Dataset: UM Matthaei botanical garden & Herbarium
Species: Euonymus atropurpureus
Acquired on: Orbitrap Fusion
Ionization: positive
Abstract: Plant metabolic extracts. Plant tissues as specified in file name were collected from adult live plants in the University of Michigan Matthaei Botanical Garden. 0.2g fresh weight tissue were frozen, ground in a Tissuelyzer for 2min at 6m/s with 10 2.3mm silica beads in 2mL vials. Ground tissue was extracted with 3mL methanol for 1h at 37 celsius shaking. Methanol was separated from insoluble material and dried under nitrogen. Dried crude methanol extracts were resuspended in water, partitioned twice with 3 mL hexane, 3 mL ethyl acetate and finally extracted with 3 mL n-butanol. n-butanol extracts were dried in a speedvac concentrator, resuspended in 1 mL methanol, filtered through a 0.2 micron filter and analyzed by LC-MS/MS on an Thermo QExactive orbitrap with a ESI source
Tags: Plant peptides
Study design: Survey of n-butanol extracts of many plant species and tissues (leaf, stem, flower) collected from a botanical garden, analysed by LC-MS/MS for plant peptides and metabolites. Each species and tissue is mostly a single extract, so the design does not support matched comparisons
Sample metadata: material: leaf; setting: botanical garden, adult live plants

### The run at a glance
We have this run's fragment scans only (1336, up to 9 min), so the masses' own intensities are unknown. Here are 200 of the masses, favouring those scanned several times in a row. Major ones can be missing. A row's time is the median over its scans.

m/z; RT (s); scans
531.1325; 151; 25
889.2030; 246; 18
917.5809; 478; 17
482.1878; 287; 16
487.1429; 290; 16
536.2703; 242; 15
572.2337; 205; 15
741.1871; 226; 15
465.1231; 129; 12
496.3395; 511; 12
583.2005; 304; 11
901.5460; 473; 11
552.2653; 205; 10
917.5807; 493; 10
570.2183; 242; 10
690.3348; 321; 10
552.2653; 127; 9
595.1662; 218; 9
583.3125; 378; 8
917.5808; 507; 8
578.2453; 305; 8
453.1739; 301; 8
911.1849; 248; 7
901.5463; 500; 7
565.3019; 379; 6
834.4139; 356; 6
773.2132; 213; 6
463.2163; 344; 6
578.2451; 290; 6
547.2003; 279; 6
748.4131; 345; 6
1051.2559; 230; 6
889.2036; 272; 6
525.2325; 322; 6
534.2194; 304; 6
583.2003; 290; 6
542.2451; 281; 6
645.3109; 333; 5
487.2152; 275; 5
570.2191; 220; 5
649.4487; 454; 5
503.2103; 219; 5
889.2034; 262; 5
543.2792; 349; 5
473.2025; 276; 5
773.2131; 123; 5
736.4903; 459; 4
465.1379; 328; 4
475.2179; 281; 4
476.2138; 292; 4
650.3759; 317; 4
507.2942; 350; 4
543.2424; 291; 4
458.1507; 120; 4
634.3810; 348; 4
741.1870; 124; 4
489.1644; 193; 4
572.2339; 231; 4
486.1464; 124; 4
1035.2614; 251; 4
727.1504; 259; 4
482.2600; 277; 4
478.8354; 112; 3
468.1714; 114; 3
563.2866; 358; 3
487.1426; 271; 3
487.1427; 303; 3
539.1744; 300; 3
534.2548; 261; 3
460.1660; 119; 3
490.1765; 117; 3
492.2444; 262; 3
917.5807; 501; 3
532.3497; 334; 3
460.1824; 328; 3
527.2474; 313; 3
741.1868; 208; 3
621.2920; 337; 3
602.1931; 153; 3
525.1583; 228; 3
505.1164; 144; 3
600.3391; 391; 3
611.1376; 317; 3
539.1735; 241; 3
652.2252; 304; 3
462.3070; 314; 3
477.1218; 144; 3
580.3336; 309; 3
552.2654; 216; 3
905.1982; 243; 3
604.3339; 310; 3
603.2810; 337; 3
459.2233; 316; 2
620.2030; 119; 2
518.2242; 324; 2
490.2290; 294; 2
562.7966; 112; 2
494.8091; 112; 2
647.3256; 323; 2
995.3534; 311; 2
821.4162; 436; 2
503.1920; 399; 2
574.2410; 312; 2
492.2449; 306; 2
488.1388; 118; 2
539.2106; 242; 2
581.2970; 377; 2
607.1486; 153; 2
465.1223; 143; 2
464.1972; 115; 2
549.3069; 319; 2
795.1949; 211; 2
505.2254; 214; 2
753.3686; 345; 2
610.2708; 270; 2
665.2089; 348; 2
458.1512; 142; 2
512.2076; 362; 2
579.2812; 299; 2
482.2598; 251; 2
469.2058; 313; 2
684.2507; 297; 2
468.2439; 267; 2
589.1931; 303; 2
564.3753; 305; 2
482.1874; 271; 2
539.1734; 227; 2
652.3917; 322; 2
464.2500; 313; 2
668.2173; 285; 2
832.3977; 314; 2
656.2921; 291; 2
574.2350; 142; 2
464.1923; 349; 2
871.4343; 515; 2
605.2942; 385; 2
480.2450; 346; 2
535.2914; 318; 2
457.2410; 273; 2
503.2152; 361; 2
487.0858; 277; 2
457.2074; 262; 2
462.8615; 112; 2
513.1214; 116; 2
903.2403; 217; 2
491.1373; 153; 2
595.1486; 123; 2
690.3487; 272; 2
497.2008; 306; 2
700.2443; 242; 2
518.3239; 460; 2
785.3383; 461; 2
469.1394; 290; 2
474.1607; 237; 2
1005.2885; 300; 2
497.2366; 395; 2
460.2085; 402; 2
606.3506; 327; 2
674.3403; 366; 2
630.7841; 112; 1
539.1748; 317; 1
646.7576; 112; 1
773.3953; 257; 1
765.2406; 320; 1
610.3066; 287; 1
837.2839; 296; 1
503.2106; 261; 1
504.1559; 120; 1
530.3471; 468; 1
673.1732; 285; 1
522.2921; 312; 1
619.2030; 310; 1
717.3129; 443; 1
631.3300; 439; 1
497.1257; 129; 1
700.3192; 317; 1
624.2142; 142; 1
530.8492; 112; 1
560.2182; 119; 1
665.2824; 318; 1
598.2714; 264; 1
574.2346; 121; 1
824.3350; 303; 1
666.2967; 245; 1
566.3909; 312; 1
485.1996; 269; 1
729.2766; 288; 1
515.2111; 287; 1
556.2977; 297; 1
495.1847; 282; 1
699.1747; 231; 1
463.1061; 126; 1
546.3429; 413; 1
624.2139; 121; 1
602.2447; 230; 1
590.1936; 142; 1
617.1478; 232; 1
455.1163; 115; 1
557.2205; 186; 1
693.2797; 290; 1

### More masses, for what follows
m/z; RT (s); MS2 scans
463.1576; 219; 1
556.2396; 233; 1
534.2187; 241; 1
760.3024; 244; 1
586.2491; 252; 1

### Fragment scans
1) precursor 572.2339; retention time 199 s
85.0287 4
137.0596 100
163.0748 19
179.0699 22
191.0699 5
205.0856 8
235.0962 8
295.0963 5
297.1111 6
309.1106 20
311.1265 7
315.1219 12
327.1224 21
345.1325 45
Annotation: Ion C26H38NO13+, likely [M+NH4]+ of C26H34O13; structure open. Likely class: Lignan glycosides.
Peaks:
- m/z 345.1325 C19H21O6+
- m/z 315.1219 C18H19O5+
- m/z 297.1111 C18H17O4+
- m/z 295.0963 C18H15O4+
- m/z 235.0962 C13H15O4+
- m/z 205.0856 C12H13O3+
- m/z 191.0699 C11H11O3+
- m/z 179.0699 C10H11O3+
- m/z 163.0748 C10H11O2+
- m/z 137.0596 C8H9O2+
- m/z 85.0287 C4H5O2+

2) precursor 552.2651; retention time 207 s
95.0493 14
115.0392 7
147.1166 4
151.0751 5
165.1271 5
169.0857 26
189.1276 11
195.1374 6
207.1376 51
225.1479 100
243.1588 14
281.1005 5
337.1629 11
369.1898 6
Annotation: Ion C24H42NO13+, likely [M+NH4]+ of C24H38O13; structure open.
Peaks:
- m/z 369.1898 C19H29O7+
- m/z 243.1588 C13H23O4+
- m/z 225.1479 C13H21O3+
- m/z 207.1376 C13H19O2+
- m/z 195.1374 C12H19O2+
- m/z 189.1276 C13H17O+
- m/z 169.0857 C9H13O3+
- m/z 165.1271 C11H17O+
- m/z 151.0751 C9H11O2+
- m/z 147.1166 C11H15+
- m/z 115.0392 C5H7O3+
- m/z 95.0493 C6H7O+

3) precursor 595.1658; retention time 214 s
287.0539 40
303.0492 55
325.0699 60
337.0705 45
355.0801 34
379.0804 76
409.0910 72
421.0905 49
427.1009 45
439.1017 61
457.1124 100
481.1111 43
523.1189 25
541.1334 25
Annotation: [M+H]+, C27H30O15, O=c1cc(-c2ccc(O)cc2)oc2c(C3OC(CO)C(O)C(O)C3O)c(O)c(C3OC(CO)C(O)C(O)C3O)c(O)c12, Vicenin 2 [level 2] Stereochemistry is not determined.
Peaks:
- m/z 541.1334 C27H25O12+ (loss of 3 H2O)
- m/z 481.1111 C25H21O10+
- m/z 457.1124 C23H21O10+
- m/z 427.1009 C22H19O9+
- m/z 355.0801 C19H15O7+
- m/z 337.0705 C19H13O6+
- m/z 325.0699 C18H13O6+
- m/z 287.0539 C15H11O6+

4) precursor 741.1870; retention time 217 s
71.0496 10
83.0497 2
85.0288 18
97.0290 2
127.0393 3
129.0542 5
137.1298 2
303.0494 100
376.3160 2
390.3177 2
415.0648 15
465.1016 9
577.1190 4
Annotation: Ion C32H37O20+, likely [M+H]+ of C32H36O20; structure open. Likely class: Flavonoids.
Peaks:
- m/z 465.1016 C21H21O12+
- m/z 415.0648 C20H15O10+
- m/z 303.0494 C15H11O7+
- m/z 129.0542 C6H9O3+
- m/z 85.0288 C4H5O2+
- m/z 71.0496 C4H7O+

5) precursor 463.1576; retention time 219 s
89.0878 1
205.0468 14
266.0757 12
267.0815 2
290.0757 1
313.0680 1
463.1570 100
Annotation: [M+Na]+ of C21H28O10; best candidate, uncertain: COc1cc(C(O)C(CO)Oc2c(OC)cc(C(O)C(O)CO)cc2OC)ccc1O.
Peaks:
- m/z 463.1570 C21H28NaO10+ precursor
- m/z 313.0680 C15H14NaO6+
- m/z 266.0757 C11H15NaO6+•
- m/z 205.0468 C9H10NaO4+
Possible structures for C21H28O10 [M+Na]+ (probability):
- COc1cc(C(O)C(CO)Oc2c(OC)cc(C(O)C(O)CO)cc2OC)ccc1O: 60%
- none of these: 40%

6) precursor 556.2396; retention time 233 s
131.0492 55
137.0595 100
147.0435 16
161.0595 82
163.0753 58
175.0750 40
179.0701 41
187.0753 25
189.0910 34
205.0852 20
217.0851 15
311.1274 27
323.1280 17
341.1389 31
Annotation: [M+NH4]+ of C26H34O12; a weak lead is COc1cc(C(OC2OC(CO)C(O)C(O)C2O)C(CO)Oc2ccc(C=CCO)cc2OC)ccc1O or something close to it.
Peaks:
- m/z 217.0851 C13H13O3+
- m/z 205.0852 C12H13O3+
- m/z 189.0910 C12H13O2+
- m/z 187.0753 C12H11O2+
- m/z 179.0701 C10H11O3+
- m/z 175.0750 C11H11O2+
- m/z 163.0753 C10H11O2+
- m/z 161.0595 C10H9O2+
- m/z 147.0435 C9H7O2+
- m/z 137.0595 C8H9O2+
- m/z 131.0492 C9H7O+

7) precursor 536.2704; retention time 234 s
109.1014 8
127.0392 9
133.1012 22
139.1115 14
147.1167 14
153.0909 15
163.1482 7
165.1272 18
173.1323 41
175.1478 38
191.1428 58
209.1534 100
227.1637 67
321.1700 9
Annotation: Ion C24H42NO12+, likely [M+NH4]+ of C24H38O12; structure open.
Peaks:
- m/z 227.1637 C13H23O3+
- m/z 209.1534 C13H21O2+
- m/z 191.1428 C13H19O+
- m/z 175.1478 C13H19+
- m/z 173.1323 C13H17+
- m/z 165.1272 C11H17O+
- m/z 163.1482 C12H19+
- m/z 153.0909 C9H13O2+
- m/z 147.1167 C11H15+
- m/z 139.1115 C9H15O+
- m/z 133.1012 C10H13+
- m/z 127.0392 C6H7O3+
- m/z 109.1014 C8H13+

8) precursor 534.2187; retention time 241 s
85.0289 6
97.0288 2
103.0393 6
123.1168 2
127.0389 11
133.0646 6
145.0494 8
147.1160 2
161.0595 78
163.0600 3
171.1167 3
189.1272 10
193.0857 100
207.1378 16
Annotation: [M+NH4]+ of C23H32O13; a weak lead is COc1cc(C=CCOC(=O)CC(C)(O)CC(=O)O)cc(OC)c1OC1OC(CO)C(O)C(O)C1O or something close to it.
Peaks:
- m/z 207.1378 C13H19O2+
- m/z 193.0857 C11H13O3+
- m/z 189.1272 C13H17O+
- m/z 161.0595 C10H9O2+
- m/z 145.0494 C6H9O4+
- m/z 133.0646 C9H9O+
- m/z 127.0389 C6H7O3+
- m/z 103.0393 C4H7O3+
- m/z 85.0289 C4H5O2+
Possible structures for C23H32O13 [M+NH4]+ (probability):
- COc1cc(C=CCOC(=O)CC(C)(O)CC(=O)O)cc(OC)c1OC1OC(CO)C(O)C(O)C1O: 15%
- COc1cc(C=CCO)cc(OC)c1OC1OC(COC(=O)CC(C)(O)CC(=O)O)C(O)C(O)C1O: 6%
- none of these: 79%

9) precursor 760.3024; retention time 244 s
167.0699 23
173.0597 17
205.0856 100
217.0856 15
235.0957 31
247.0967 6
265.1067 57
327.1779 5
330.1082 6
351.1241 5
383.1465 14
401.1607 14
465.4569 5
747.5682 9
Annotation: Putatively Eleutheroside E (C34H46O18, [M+NH4]+): COc1cc(C2OCC3C(c4cc(OC)c(OC5OC(CO)C(O)C(O)C5O)c(OC)c4)OCC23)cc(OC)c1OC1OC(CO)C(O)C(O)C1O No standard was run, so an isomer is possible. Belongs to Lignan glycosides.
Peaks:
- m/z 401.1607 C22H25O7+
- m/z 265.1067 C14H17O5+
- m/z 247.0967 C14H15O4+
- m/z 235.0957 C13H15O4+
- m/z 217.0856 C13H13O3+
- m/z 205.0856 C12H13O3+
- m/z 173.0597 C11H9O2+
- m/z 167.0699 C9H11O3+

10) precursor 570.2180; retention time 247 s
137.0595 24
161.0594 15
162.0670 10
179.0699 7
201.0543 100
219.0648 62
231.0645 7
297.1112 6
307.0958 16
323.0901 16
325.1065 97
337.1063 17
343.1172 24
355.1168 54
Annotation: Ion C26H36NO13+, likely [M+NH4]+ of C26H32O13; structure open.
Peaks:
- m/z 343.1172 C19H19O6+
- m/z 307.0958 C19H15O4+
- m/z 297.1112 C18H17O4+
- m/z 231.0645 C13H11O4+
- m/z 219.0648 C12H11O4+
- m/z 201.0543 C12H9O3+
- m/z 179.0699 C10H11O3+
- m/z 162.0670 C10H10O2+•
- m/z 161.0594 C10H9O2+
- m/z 137.0595 C8H9O2+
Possible structures for C26H32O13 [M+NH4]+ (probability):
- COc1cc(C=CC(=O)O)ccc1OC(CO)C(O)c1ccc(OC2OC(CO)C(O)C(O)C2O)c(OC)c1: 8%
- COc1cc(C(OC2OC(CO)C(O)C(O)C2O)C(CO)Oc2ccc(C=CC(=O)O)cc2OC)ccc1O (in silico): 5%
- none of these: 87%

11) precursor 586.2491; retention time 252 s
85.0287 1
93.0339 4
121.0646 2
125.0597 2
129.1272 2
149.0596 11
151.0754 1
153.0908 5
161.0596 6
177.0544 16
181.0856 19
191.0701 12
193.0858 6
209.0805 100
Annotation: [M+NH4]+ of C27H36O13; a weak lead is Citrusin B, COc1cc(C(O)C(CO)Oc2c(OC)cc(C=CCO)cc2OC)ccc1OC1OC(CO)C(O)C(O)C1O or something close to it.
Peaks:
- m/z 209.0805 C11H13O4+
- m/z 193.0858 C11H13O3+
- m/z 191.0701 C11H11O3+
- m/z 181.0856 C10H13O3+
- m/z 177.0544 C10H9O3+
- m/z 161.0596 C10H9O2+
- m/z 153.0908 C9H13O2+
- m/z 149.0596 C9H9O2+
- m/z 93.0339 C6H5O+
Possible structures for C27H36O13 [M+NH4]+ (probability):
- Citrusin B, COc1cc(C(O)C(CO)Oc2c(OC)cc(C=CCO)cc2OC)ccc1OC1OC(CO)C(O)C(O)C1O: 30%
- Guaiacylglycerol beta-sinapyl ether 7-O-glucoside, COc1cc(C(OC2OC(CO)C(O)C(O)C2O)C(CO)Oc2c(OC)cc(C=CCO)cc2OC)ccc1O: 11%
- COc1cc(C(O)C(CO)Oc2c(OC)cc(C=CCOC3OC(CO)C(O)C(O)C3O)cc2OC)ccc1O: 3%
- none of these: 56%

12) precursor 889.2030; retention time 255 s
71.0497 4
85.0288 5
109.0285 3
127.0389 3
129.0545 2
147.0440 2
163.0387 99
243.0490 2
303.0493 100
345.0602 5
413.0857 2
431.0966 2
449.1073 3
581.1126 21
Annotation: [M+H]+ of C40H40O23; a weak lead is CC1OC(Oc2c(-c3ccc(O)c(O)c3)oc3cc(OC4OC(COC(=O)C(CC(=O)O)OC(=O)C=Cc5ccc(O)c(O)c5)C(O)C(O)C4O)cc(O)c3c2=O)C(O)C(O)C1O or something close to it.
Peaks:
- m/z 581.1126 C25H25O16+
- m/z 345.0602 C17H13O8+
- m/z 303.0493 C15H11O7+
- m/z 163.0387 C9H7O3+
- m/z 85.0288 C4H5O2+
- m/z 71.0497 C4H7O+

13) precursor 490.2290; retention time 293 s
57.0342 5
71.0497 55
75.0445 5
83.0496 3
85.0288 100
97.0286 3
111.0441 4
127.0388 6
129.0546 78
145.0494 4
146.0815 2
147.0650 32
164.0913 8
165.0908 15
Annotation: [M+NH4]+ of C22H32O11; a weak lead is Eugenol rutinoside, C=CCc1ccc(OC2OC(COC3OC(C)C(O)C(O)C3O)C(O)C(O)C2O)c(OC)c1 or something close to it.
Peaks:
- m/z 165.0908 C10H13O2+
- m/z 164.0913 C6H14NO4+
- m/z 147.0650 C6H11O4+
- m/z 129.0546 C6H9O3+
- m/z 127.0388 C6H7O3+
- m/z 85.0288 C4H5O2+
- m/z 75.0445 C3H7O2+
- m/z 71.0497 C4H7O+
- m/z 57.0342 C3H5O+
Possible structures for C22H32O11 [M+NH4]+ (probability):
- Eugenol rutinoside, C=CCc1ccc(OC2OC(COC3OC(C)C(O)C(O)C3O)C(O)C(O)C2O)c(OC)c1: 35%
- none of these: 65%

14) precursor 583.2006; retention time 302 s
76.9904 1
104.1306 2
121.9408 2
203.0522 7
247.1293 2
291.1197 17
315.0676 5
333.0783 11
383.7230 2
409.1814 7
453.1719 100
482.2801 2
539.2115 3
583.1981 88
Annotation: Ion C25H36NaO14+, likely [M+Na]+ of C25H36O14; structure open.
Peaks:
- m/z 583.1981 C25H36NaO14+ precursor
- m/z 453.1719 C20H30NaO10+
- m/z 333.0783 C11H18NaO10+
- m/z 315.0676 C11H16NaO9+
- m/z 291.1197 C14H20NaO5+
- m/z 203.0522 C6H12NaO6+

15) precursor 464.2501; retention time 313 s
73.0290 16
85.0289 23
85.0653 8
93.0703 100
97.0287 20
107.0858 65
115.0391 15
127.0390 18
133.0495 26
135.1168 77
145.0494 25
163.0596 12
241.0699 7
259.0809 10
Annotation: [M+NH4]+ of C21H34O10: CC1(C)C2CC=C(COC3OC(COC4OCC(O)(CO)C4O)C(O)C(O)C3O)C1C2, or an isomer much like it. Likely class: Prenol lipids.
Peaks:
- m/z 259.0809 C11H15O7+
- m/z 241.0699 C11H13O6+
- m/z 163.0596 C6H11O5+
- m/z 145.0494 C6H9O4+
- m/z 135.1168 C10H15+
- m/z 133.0495 C5H9O4+
- m/z 127.0390 C6H7O3+
- m/z 115.0391 C5H7O3+
- m/z 107.0858 C8H11+
- m/z 97.0287 C5H5O2+
- m/z 93.0703 C7H9+
- m/z 85.0653 C5H9O+
- m/z 85.0289 C4H5O2+
- m/z 73.0290 C3H5O2+
Possible structures for C21H34O10 [M+NH4]+ (probability):
- CC1(C)C2CC=C(COC3OC(COC4OC(CO)C(O)C4O)C(O)C(O)C3O)C1C2: 9%
- CC1(C)C2CC=C(COC3OC(COC4OCC(O)(CO)C4O)C(O)C(O)C3O)C1C2: 9%
- CC1(C)C2C=C(COC3OC(COC4OCC(O)(CO)C4O)C(O)C(O)C3O)CC1C2: 8%
- CC1(C)C2CC=C(COC3OC(COC4OCC(O)C(O)C4O)C(O)C(O)C3O)C1C2: 5%
- none of these: 69%

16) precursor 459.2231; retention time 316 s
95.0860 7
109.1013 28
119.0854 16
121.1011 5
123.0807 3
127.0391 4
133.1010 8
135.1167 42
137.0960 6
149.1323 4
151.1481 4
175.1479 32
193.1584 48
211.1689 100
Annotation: [M+H]+ of C22H34O10; a weak lead is CC1=CC(=O)CC(C)(C)C1CCC(C)OC1OC(COC(=O)CC(=O)O)C(O)C(O)C1O or something close to it. Likely class: Fatty Acyls.
Peaks:
- m/z 211.1689 C13H23O2+
- m/z 193.1584 C13H21O+
- m/z 175.1479 C13H19+
- m/z 151.1481 C11H19+
- m/z 137.0960 C9H13O+
- m/z 135.1167 C10H15+
- m/z 133.1010 C10H13+
- m/z 121.1011 C9H13+
- m/z 119.0854 C9H11+
- m/z 109.1013 C8H13+
- m/z 95.0860 C7H11+

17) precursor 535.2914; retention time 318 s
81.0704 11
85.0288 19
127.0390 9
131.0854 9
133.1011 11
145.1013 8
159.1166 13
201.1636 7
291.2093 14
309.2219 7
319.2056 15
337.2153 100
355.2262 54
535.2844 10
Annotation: [M+H]+ of C29H42O9; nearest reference CC12CCC3C(CC=C4CC(OC5OC(CO)C(O)C(O)C5O)CCC43C)C1(O)CCC2C1=CC(=O)OC1, or a close isomer. Belongs to Lipids and lipid-like molecules > Steroids and steroid derivatives.
Peaks:
- m/z 535.2844 C29H43O9+ precursor
- m/z 355.2262 C23H31O3+
- m/z 337.2153 C23H29O2+
- m/z 309.2219 C22H29O+
- m/z 159.1166 C12H15+
- m/z 145.1013 C11H13+
- m/z 133.1011 C10H13+
- m/z 131.0854 C10H11+
- m/z 85.0288 C4H5O2+
- m/z 81.0704 C6H9+

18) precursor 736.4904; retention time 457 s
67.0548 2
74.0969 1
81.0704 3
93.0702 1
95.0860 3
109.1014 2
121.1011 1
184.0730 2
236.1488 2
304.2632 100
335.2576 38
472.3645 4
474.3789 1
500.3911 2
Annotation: [M+H]+ of C41H70NO8P; probably LNAPE 36:6|LNAPE 18:3/N-18:3, CCC=CCC=CCC=CCCCCCCCC(=O)NCCOP(=O)(O)OCC(O)COC(=O)CCCCCCCC=CCC=CCC=CCC or a near isomer. Likely class: Glycerophospholipids.
Peaks:
- m/z 335.2576 C21H35O3+
- m/z 304.2632 C20H34NO+

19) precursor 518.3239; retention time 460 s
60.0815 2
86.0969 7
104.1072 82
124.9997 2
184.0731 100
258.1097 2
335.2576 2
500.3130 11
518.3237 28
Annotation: Lipid: LPC 18:3 (C26H48NO7P, [M+H]+). The chain is known only by its carbons and double bonds.
Peaks:
- m/z 518.3237 C26H49NO7P+ precursor
- m/z 500.3130 C26H47NO6P+ (loss of H2O)
- m/z 184.0731 C5H15NO4P+
- m/z 104.1072 C5H14NO+
- m/z 86.0969 C5H12N+

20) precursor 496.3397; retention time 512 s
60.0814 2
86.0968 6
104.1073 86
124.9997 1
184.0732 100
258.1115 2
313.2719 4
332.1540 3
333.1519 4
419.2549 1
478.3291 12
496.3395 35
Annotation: Fragments are those of a lysophosphatidylcholine. Mass fits LPC 16:0, C24H50NO7P, as [M+H]+.
Peaks:
- m/z 496.3395 C24H51NO7P+ precursor
- m/z 478.3291 C24H49NO6P+ (loss of H2O)
- m/z 184.0732 C5H15NO4P+
- m/z 104.1073 C5H14NO+
- m/z 86.0968 C5H12N+

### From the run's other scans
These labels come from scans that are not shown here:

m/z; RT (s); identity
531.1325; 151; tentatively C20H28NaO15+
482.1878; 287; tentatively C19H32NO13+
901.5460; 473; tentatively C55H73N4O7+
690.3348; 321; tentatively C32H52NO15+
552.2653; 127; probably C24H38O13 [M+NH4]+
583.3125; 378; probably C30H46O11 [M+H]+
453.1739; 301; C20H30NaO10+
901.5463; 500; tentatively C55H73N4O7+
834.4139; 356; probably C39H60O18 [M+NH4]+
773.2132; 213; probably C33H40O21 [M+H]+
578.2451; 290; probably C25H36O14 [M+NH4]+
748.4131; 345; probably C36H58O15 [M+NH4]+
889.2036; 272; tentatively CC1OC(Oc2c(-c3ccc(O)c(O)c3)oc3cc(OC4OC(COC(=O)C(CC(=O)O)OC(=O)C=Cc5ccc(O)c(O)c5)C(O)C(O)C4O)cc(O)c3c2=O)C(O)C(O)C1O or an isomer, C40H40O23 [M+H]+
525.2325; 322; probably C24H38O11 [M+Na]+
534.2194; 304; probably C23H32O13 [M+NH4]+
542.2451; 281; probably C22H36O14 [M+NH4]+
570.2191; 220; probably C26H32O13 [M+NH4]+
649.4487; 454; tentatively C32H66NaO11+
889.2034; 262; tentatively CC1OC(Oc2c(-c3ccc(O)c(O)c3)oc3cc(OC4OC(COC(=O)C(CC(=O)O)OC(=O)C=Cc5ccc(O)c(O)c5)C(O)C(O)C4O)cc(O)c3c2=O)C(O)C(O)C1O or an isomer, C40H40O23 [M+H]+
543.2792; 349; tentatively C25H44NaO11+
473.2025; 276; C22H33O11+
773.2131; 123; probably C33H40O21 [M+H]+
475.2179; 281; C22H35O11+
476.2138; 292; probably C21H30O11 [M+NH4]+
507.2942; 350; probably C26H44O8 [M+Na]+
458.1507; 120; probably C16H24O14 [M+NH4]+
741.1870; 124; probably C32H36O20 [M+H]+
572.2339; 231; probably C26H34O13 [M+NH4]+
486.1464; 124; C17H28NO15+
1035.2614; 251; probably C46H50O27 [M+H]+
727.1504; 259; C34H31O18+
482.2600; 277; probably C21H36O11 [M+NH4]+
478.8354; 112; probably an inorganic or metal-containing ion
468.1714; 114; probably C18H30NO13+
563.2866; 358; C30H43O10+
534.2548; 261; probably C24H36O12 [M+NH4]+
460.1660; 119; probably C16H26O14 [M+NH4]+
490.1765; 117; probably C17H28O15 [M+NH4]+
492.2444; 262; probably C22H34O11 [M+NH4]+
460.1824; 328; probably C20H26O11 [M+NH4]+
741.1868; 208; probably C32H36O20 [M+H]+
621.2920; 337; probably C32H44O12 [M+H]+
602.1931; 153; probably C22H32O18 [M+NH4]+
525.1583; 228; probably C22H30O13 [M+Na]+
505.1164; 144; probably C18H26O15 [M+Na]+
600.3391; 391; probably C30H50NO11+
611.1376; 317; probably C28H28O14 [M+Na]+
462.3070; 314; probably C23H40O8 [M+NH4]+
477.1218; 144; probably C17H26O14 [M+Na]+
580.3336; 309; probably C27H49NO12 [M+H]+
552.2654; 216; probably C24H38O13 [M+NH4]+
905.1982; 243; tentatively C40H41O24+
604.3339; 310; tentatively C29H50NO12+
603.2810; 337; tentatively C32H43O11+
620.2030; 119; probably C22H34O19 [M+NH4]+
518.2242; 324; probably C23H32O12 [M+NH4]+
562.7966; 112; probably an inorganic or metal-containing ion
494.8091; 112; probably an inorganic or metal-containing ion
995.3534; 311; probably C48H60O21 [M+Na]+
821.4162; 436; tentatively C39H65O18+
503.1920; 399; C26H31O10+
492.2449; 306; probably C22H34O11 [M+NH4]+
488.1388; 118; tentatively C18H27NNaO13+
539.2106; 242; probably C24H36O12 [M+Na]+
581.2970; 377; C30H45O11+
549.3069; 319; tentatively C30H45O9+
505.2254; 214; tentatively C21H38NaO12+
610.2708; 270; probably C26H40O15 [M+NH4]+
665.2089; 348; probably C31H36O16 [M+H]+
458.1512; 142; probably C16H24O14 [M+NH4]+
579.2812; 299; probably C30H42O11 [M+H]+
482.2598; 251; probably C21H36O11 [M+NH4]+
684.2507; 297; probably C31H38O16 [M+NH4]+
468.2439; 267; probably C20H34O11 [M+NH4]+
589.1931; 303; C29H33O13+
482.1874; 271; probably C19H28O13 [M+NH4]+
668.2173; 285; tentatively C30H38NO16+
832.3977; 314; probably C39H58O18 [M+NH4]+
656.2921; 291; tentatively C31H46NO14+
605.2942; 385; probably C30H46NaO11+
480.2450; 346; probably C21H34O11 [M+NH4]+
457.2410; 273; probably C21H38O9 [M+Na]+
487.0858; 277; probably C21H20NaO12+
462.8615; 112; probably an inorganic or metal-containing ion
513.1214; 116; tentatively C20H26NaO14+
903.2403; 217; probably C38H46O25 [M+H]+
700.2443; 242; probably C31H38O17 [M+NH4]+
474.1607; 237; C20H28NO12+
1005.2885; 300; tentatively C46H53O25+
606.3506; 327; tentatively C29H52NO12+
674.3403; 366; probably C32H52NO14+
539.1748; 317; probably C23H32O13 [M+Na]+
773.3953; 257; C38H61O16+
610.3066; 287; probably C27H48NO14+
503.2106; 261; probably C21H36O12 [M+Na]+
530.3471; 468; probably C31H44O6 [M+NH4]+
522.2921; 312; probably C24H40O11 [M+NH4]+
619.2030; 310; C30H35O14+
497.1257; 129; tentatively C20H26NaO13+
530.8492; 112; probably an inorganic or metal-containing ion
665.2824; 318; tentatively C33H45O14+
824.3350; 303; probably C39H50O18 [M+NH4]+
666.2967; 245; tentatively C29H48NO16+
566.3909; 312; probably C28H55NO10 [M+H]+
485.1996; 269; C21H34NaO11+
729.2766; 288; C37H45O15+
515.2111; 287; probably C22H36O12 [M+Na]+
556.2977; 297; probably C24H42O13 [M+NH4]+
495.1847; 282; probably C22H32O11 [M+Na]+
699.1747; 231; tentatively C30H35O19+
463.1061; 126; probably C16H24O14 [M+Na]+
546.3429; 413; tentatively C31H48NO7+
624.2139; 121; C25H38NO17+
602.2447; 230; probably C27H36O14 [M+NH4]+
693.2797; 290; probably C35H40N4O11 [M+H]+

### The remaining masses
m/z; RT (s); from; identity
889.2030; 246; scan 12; tentatively CC1OC(Oc2c(-c3ccc(O)c(O)c3)oc3cc(OC4OC(COC(=O)C(CC(=O)O)OC(=O)C=Cc5ccc(O)c(O)c5)C(O)C(O)C4O)cc(O)c3c2=O)C(O)C(O)C1O or an isomer, C40H40O23 [M+H]+
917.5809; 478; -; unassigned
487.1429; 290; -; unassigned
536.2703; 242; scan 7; probably C24H38O12 [M+NH4]+
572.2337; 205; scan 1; probably C26H34O13 [M+NH4]+
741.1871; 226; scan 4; probably C32H36O20 [M+H]+
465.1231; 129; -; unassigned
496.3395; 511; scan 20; LPC 16:0, C24H50NO7P [M+H]+
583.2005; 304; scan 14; probably C25H36O14 [M+Na]+
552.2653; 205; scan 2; probably C24H38O13 [M+NH4]+
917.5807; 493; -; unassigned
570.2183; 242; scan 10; probably C26H32O13 [M+NH4]+
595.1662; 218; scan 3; putatively Vicenin 2, C27H30O15 [M+H]+
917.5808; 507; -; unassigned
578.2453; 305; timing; probably [M+NH4]+ of the molecule that gives 583.2005 (C25H36O14)
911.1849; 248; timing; probably [M+Na]+ of the molecule that gives 889.2030 (C40H40O23)
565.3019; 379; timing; probably [M+H-H2O]+ of the molecule that gives 583.3125 (C30H46O11)
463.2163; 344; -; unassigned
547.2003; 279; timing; probably [M+Na]+ of the molecule that gives 542.2451 (C22H36O14)
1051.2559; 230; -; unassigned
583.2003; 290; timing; probably [M+Na]+ of the molecule that gives 578.2451 (C25H36O14)
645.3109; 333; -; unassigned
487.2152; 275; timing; probably [M+Na]+ of the molecule that gives 482.2600 (C21H36O11)
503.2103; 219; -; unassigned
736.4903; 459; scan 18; likely LNAPE 36:6|LNAPE 18:3/N-18:3 or an isomer, C41H70NO8P [M+H]+
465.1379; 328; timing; probably [M+Na]+ of the molecule that gives 460.1824 (C20H26O11)
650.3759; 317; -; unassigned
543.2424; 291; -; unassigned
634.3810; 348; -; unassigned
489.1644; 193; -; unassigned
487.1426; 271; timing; probably [M+Na]+ of the molecule that gives 482.1874 (C19H28O13)
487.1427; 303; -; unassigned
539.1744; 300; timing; probably [M+Na]+ of the molecule that gives 534.2194 (C23H32O13)
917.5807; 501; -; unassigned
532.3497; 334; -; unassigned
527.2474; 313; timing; probably [M+Na]+ of the molecule that gives 522.2921 (C24H40O11)
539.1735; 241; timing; probably [M+Na]+ of the molecule that gives 534.2187 (C23H32O13)
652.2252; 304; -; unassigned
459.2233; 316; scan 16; tentatively CC1=CC(=O)CC(C)(C)C1CCC(C)OC1OC(COC(=O)CC(=O)O)C(O)C(O)C1O or an isomer, C22H34O10 [M+H]+
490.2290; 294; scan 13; tentatively Eugenol rutinoside or an isomer, C22H32O11 [M+NH4]+
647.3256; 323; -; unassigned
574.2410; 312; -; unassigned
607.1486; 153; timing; probably [M+Na]+ of the molecule that gives 602.1931 (C22H32O18)
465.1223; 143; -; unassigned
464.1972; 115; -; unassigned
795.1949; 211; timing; probably [M+Na]+ of the molecule that gives 773.2132 (C33H40O21)
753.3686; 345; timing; probably [M+Na]+ of the molecule that gives 748.4131 (C36H58O15)
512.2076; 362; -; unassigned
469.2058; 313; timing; probably [M+Na]+ of the molecule that gives 464.2500 (C21H34O10)
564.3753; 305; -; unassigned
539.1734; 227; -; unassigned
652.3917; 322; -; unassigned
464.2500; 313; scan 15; CC1(C)C2CC=C(COC3OC(COC4OCC(O)(CO)C4O)C(O)C(O)C3O)C1C2 or an isomer, C21H34O10 [M+NH4]+
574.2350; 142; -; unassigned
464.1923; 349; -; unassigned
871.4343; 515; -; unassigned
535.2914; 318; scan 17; tentatively CC12CCC(OC3OC(CO)C(O)C(O)C3O)CC1=CCC1C2CCC2(C)C(C3=CC(=O)OC3)CCC12O or an isomer, C29H42O9 [M+H]+
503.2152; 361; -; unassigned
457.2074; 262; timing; probably [M+H-H2O]+ of the molecule that gives 492.2444 (C22H34O11)
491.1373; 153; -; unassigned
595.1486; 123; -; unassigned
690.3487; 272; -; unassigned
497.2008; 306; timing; probably [M+Na]+ of the molecule that gives 492.2449 (C22H34O11)
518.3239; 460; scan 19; LPC 18:3, C26H48NO7P [M+H]+
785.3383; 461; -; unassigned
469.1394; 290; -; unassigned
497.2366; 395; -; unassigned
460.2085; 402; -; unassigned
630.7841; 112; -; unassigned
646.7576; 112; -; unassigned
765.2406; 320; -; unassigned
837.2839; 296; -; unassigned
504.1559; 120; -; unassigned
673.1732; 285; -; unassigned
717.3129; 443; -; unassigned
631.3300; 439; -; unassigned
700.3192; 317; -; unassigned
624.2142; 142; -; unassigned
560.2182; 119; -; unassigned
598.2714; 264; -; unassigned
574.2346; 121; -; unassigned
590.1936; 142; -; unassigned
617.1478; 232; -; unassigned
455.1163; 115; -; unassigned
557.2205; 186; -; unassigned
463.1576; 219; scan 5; tentatively COc1cc(C(O)C(CO)Oc2c(OC)cc(C(O)C(O)CO)cc2OC)ccc1O, C21H28O10 [M+Na]+
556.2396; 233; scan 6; tentatively COc1cc(C(OC2OC(CO)C(O)C(O)C2O)C(CO)Oc2ccc(C=CCO)cc2OC)ccc1O or an isomer, C26H34O12 [M+NH4]+
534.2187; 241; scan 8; tentatively COc1cc(C=CCOC(=O)CC(C)(O)CC(=O)O)cc(OC)c1OC1OC(CO)C(O)C(O)C1O or an isomer, C23H32O13 [M+NH4]+
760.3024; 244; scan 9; putatively Eleutheroside E or an isomer, C34H46O18 [M+NH4]+
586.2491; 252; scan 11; tentatively Citrusin B or an isomer, C27H36O13 [M+NH4]+

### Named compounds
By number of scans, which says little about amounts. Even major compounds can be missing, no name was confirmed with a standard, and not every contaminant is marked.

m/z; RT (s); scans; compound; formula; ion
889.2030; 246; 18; tentatively CC1OC(Oc2c(-c3ccc(O)c(O)c3)oc3cc(OC4OC(COC(=O)C(CC(=O)O)OC(=O)C=Cc5ccc(O)c(O)c5)C(O)C(O)C4O)cc(O)c3c2=O)C(O)C(O)C1O or an isomer; C40H40O23; [M+H]+
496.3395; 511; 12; LPC 16:0; C24H50NO7P; [M+H]+
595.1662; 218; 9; putatively Vicenin 2; C27H30O15; [M+H]+
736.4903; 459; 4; likely LNAPE 36:6|LNAPE 18:3/N-18:3 or an isomer; C41H70NO8P; [M+H]+
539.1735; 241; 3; tentatively COc1cc(C=CCOC(=O)CC(C)(O)CC(=O)O)cc(OC)c1OC1OC(CO)C(O)C(O)C1O or an isomer; C23H32O13; probably [M+Na]+
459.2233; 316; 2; tentatively CC1=CC(=O)CC(C)(C)C1CCC(C)OC1OC(COC(=O)CC(=O)O)C(O)C(O)C1O or an isomer; C22H34O10; [M+H]+
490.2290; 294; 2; tentatively Eugenol rutinoside or an isomer; C22H32O11; [M+NH4]+
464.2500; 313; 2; CC1(C)C2CC=C(COC3OC(COC4OCC(O)(CO)C4O)C(O)C(O)C3O)C1C2 or an isomer; C21H34O10; [M+NH4]+
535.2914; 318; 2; tentatively CC12CCC(OC3OC(CO)C(O)C(O)C3O)CC1=CCC1C2CCC2(C)C(C3=CC(=O)OC3)CCC12O or an isomer; C29H42O9; [M+H]+
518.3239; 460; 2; LPC 18:3; C26H48NO7P; [M+H]+
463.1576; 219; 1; tentatively COc1cc(C(O)C(CO)Oc2c(OC)cc(C(O)C(O)CO)cc2OC)ccc1O; C21H28O10; [M+Na]+
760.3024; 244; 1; putatively Eleutheroside E or an isomer; C34H46O18; [M+NH4]+
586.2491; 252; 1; tentatively Citrusin B or an isomer; C27H36O13; [M+NH4]+
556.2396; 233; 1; tentatively COc1cc(C(OC2OC(CO)C(O)C(O)C2O)C(CO)Oc2ccc(C=CCO)cc2OC)ccc1O or an isomer; C26H34O12; [M+NH4]+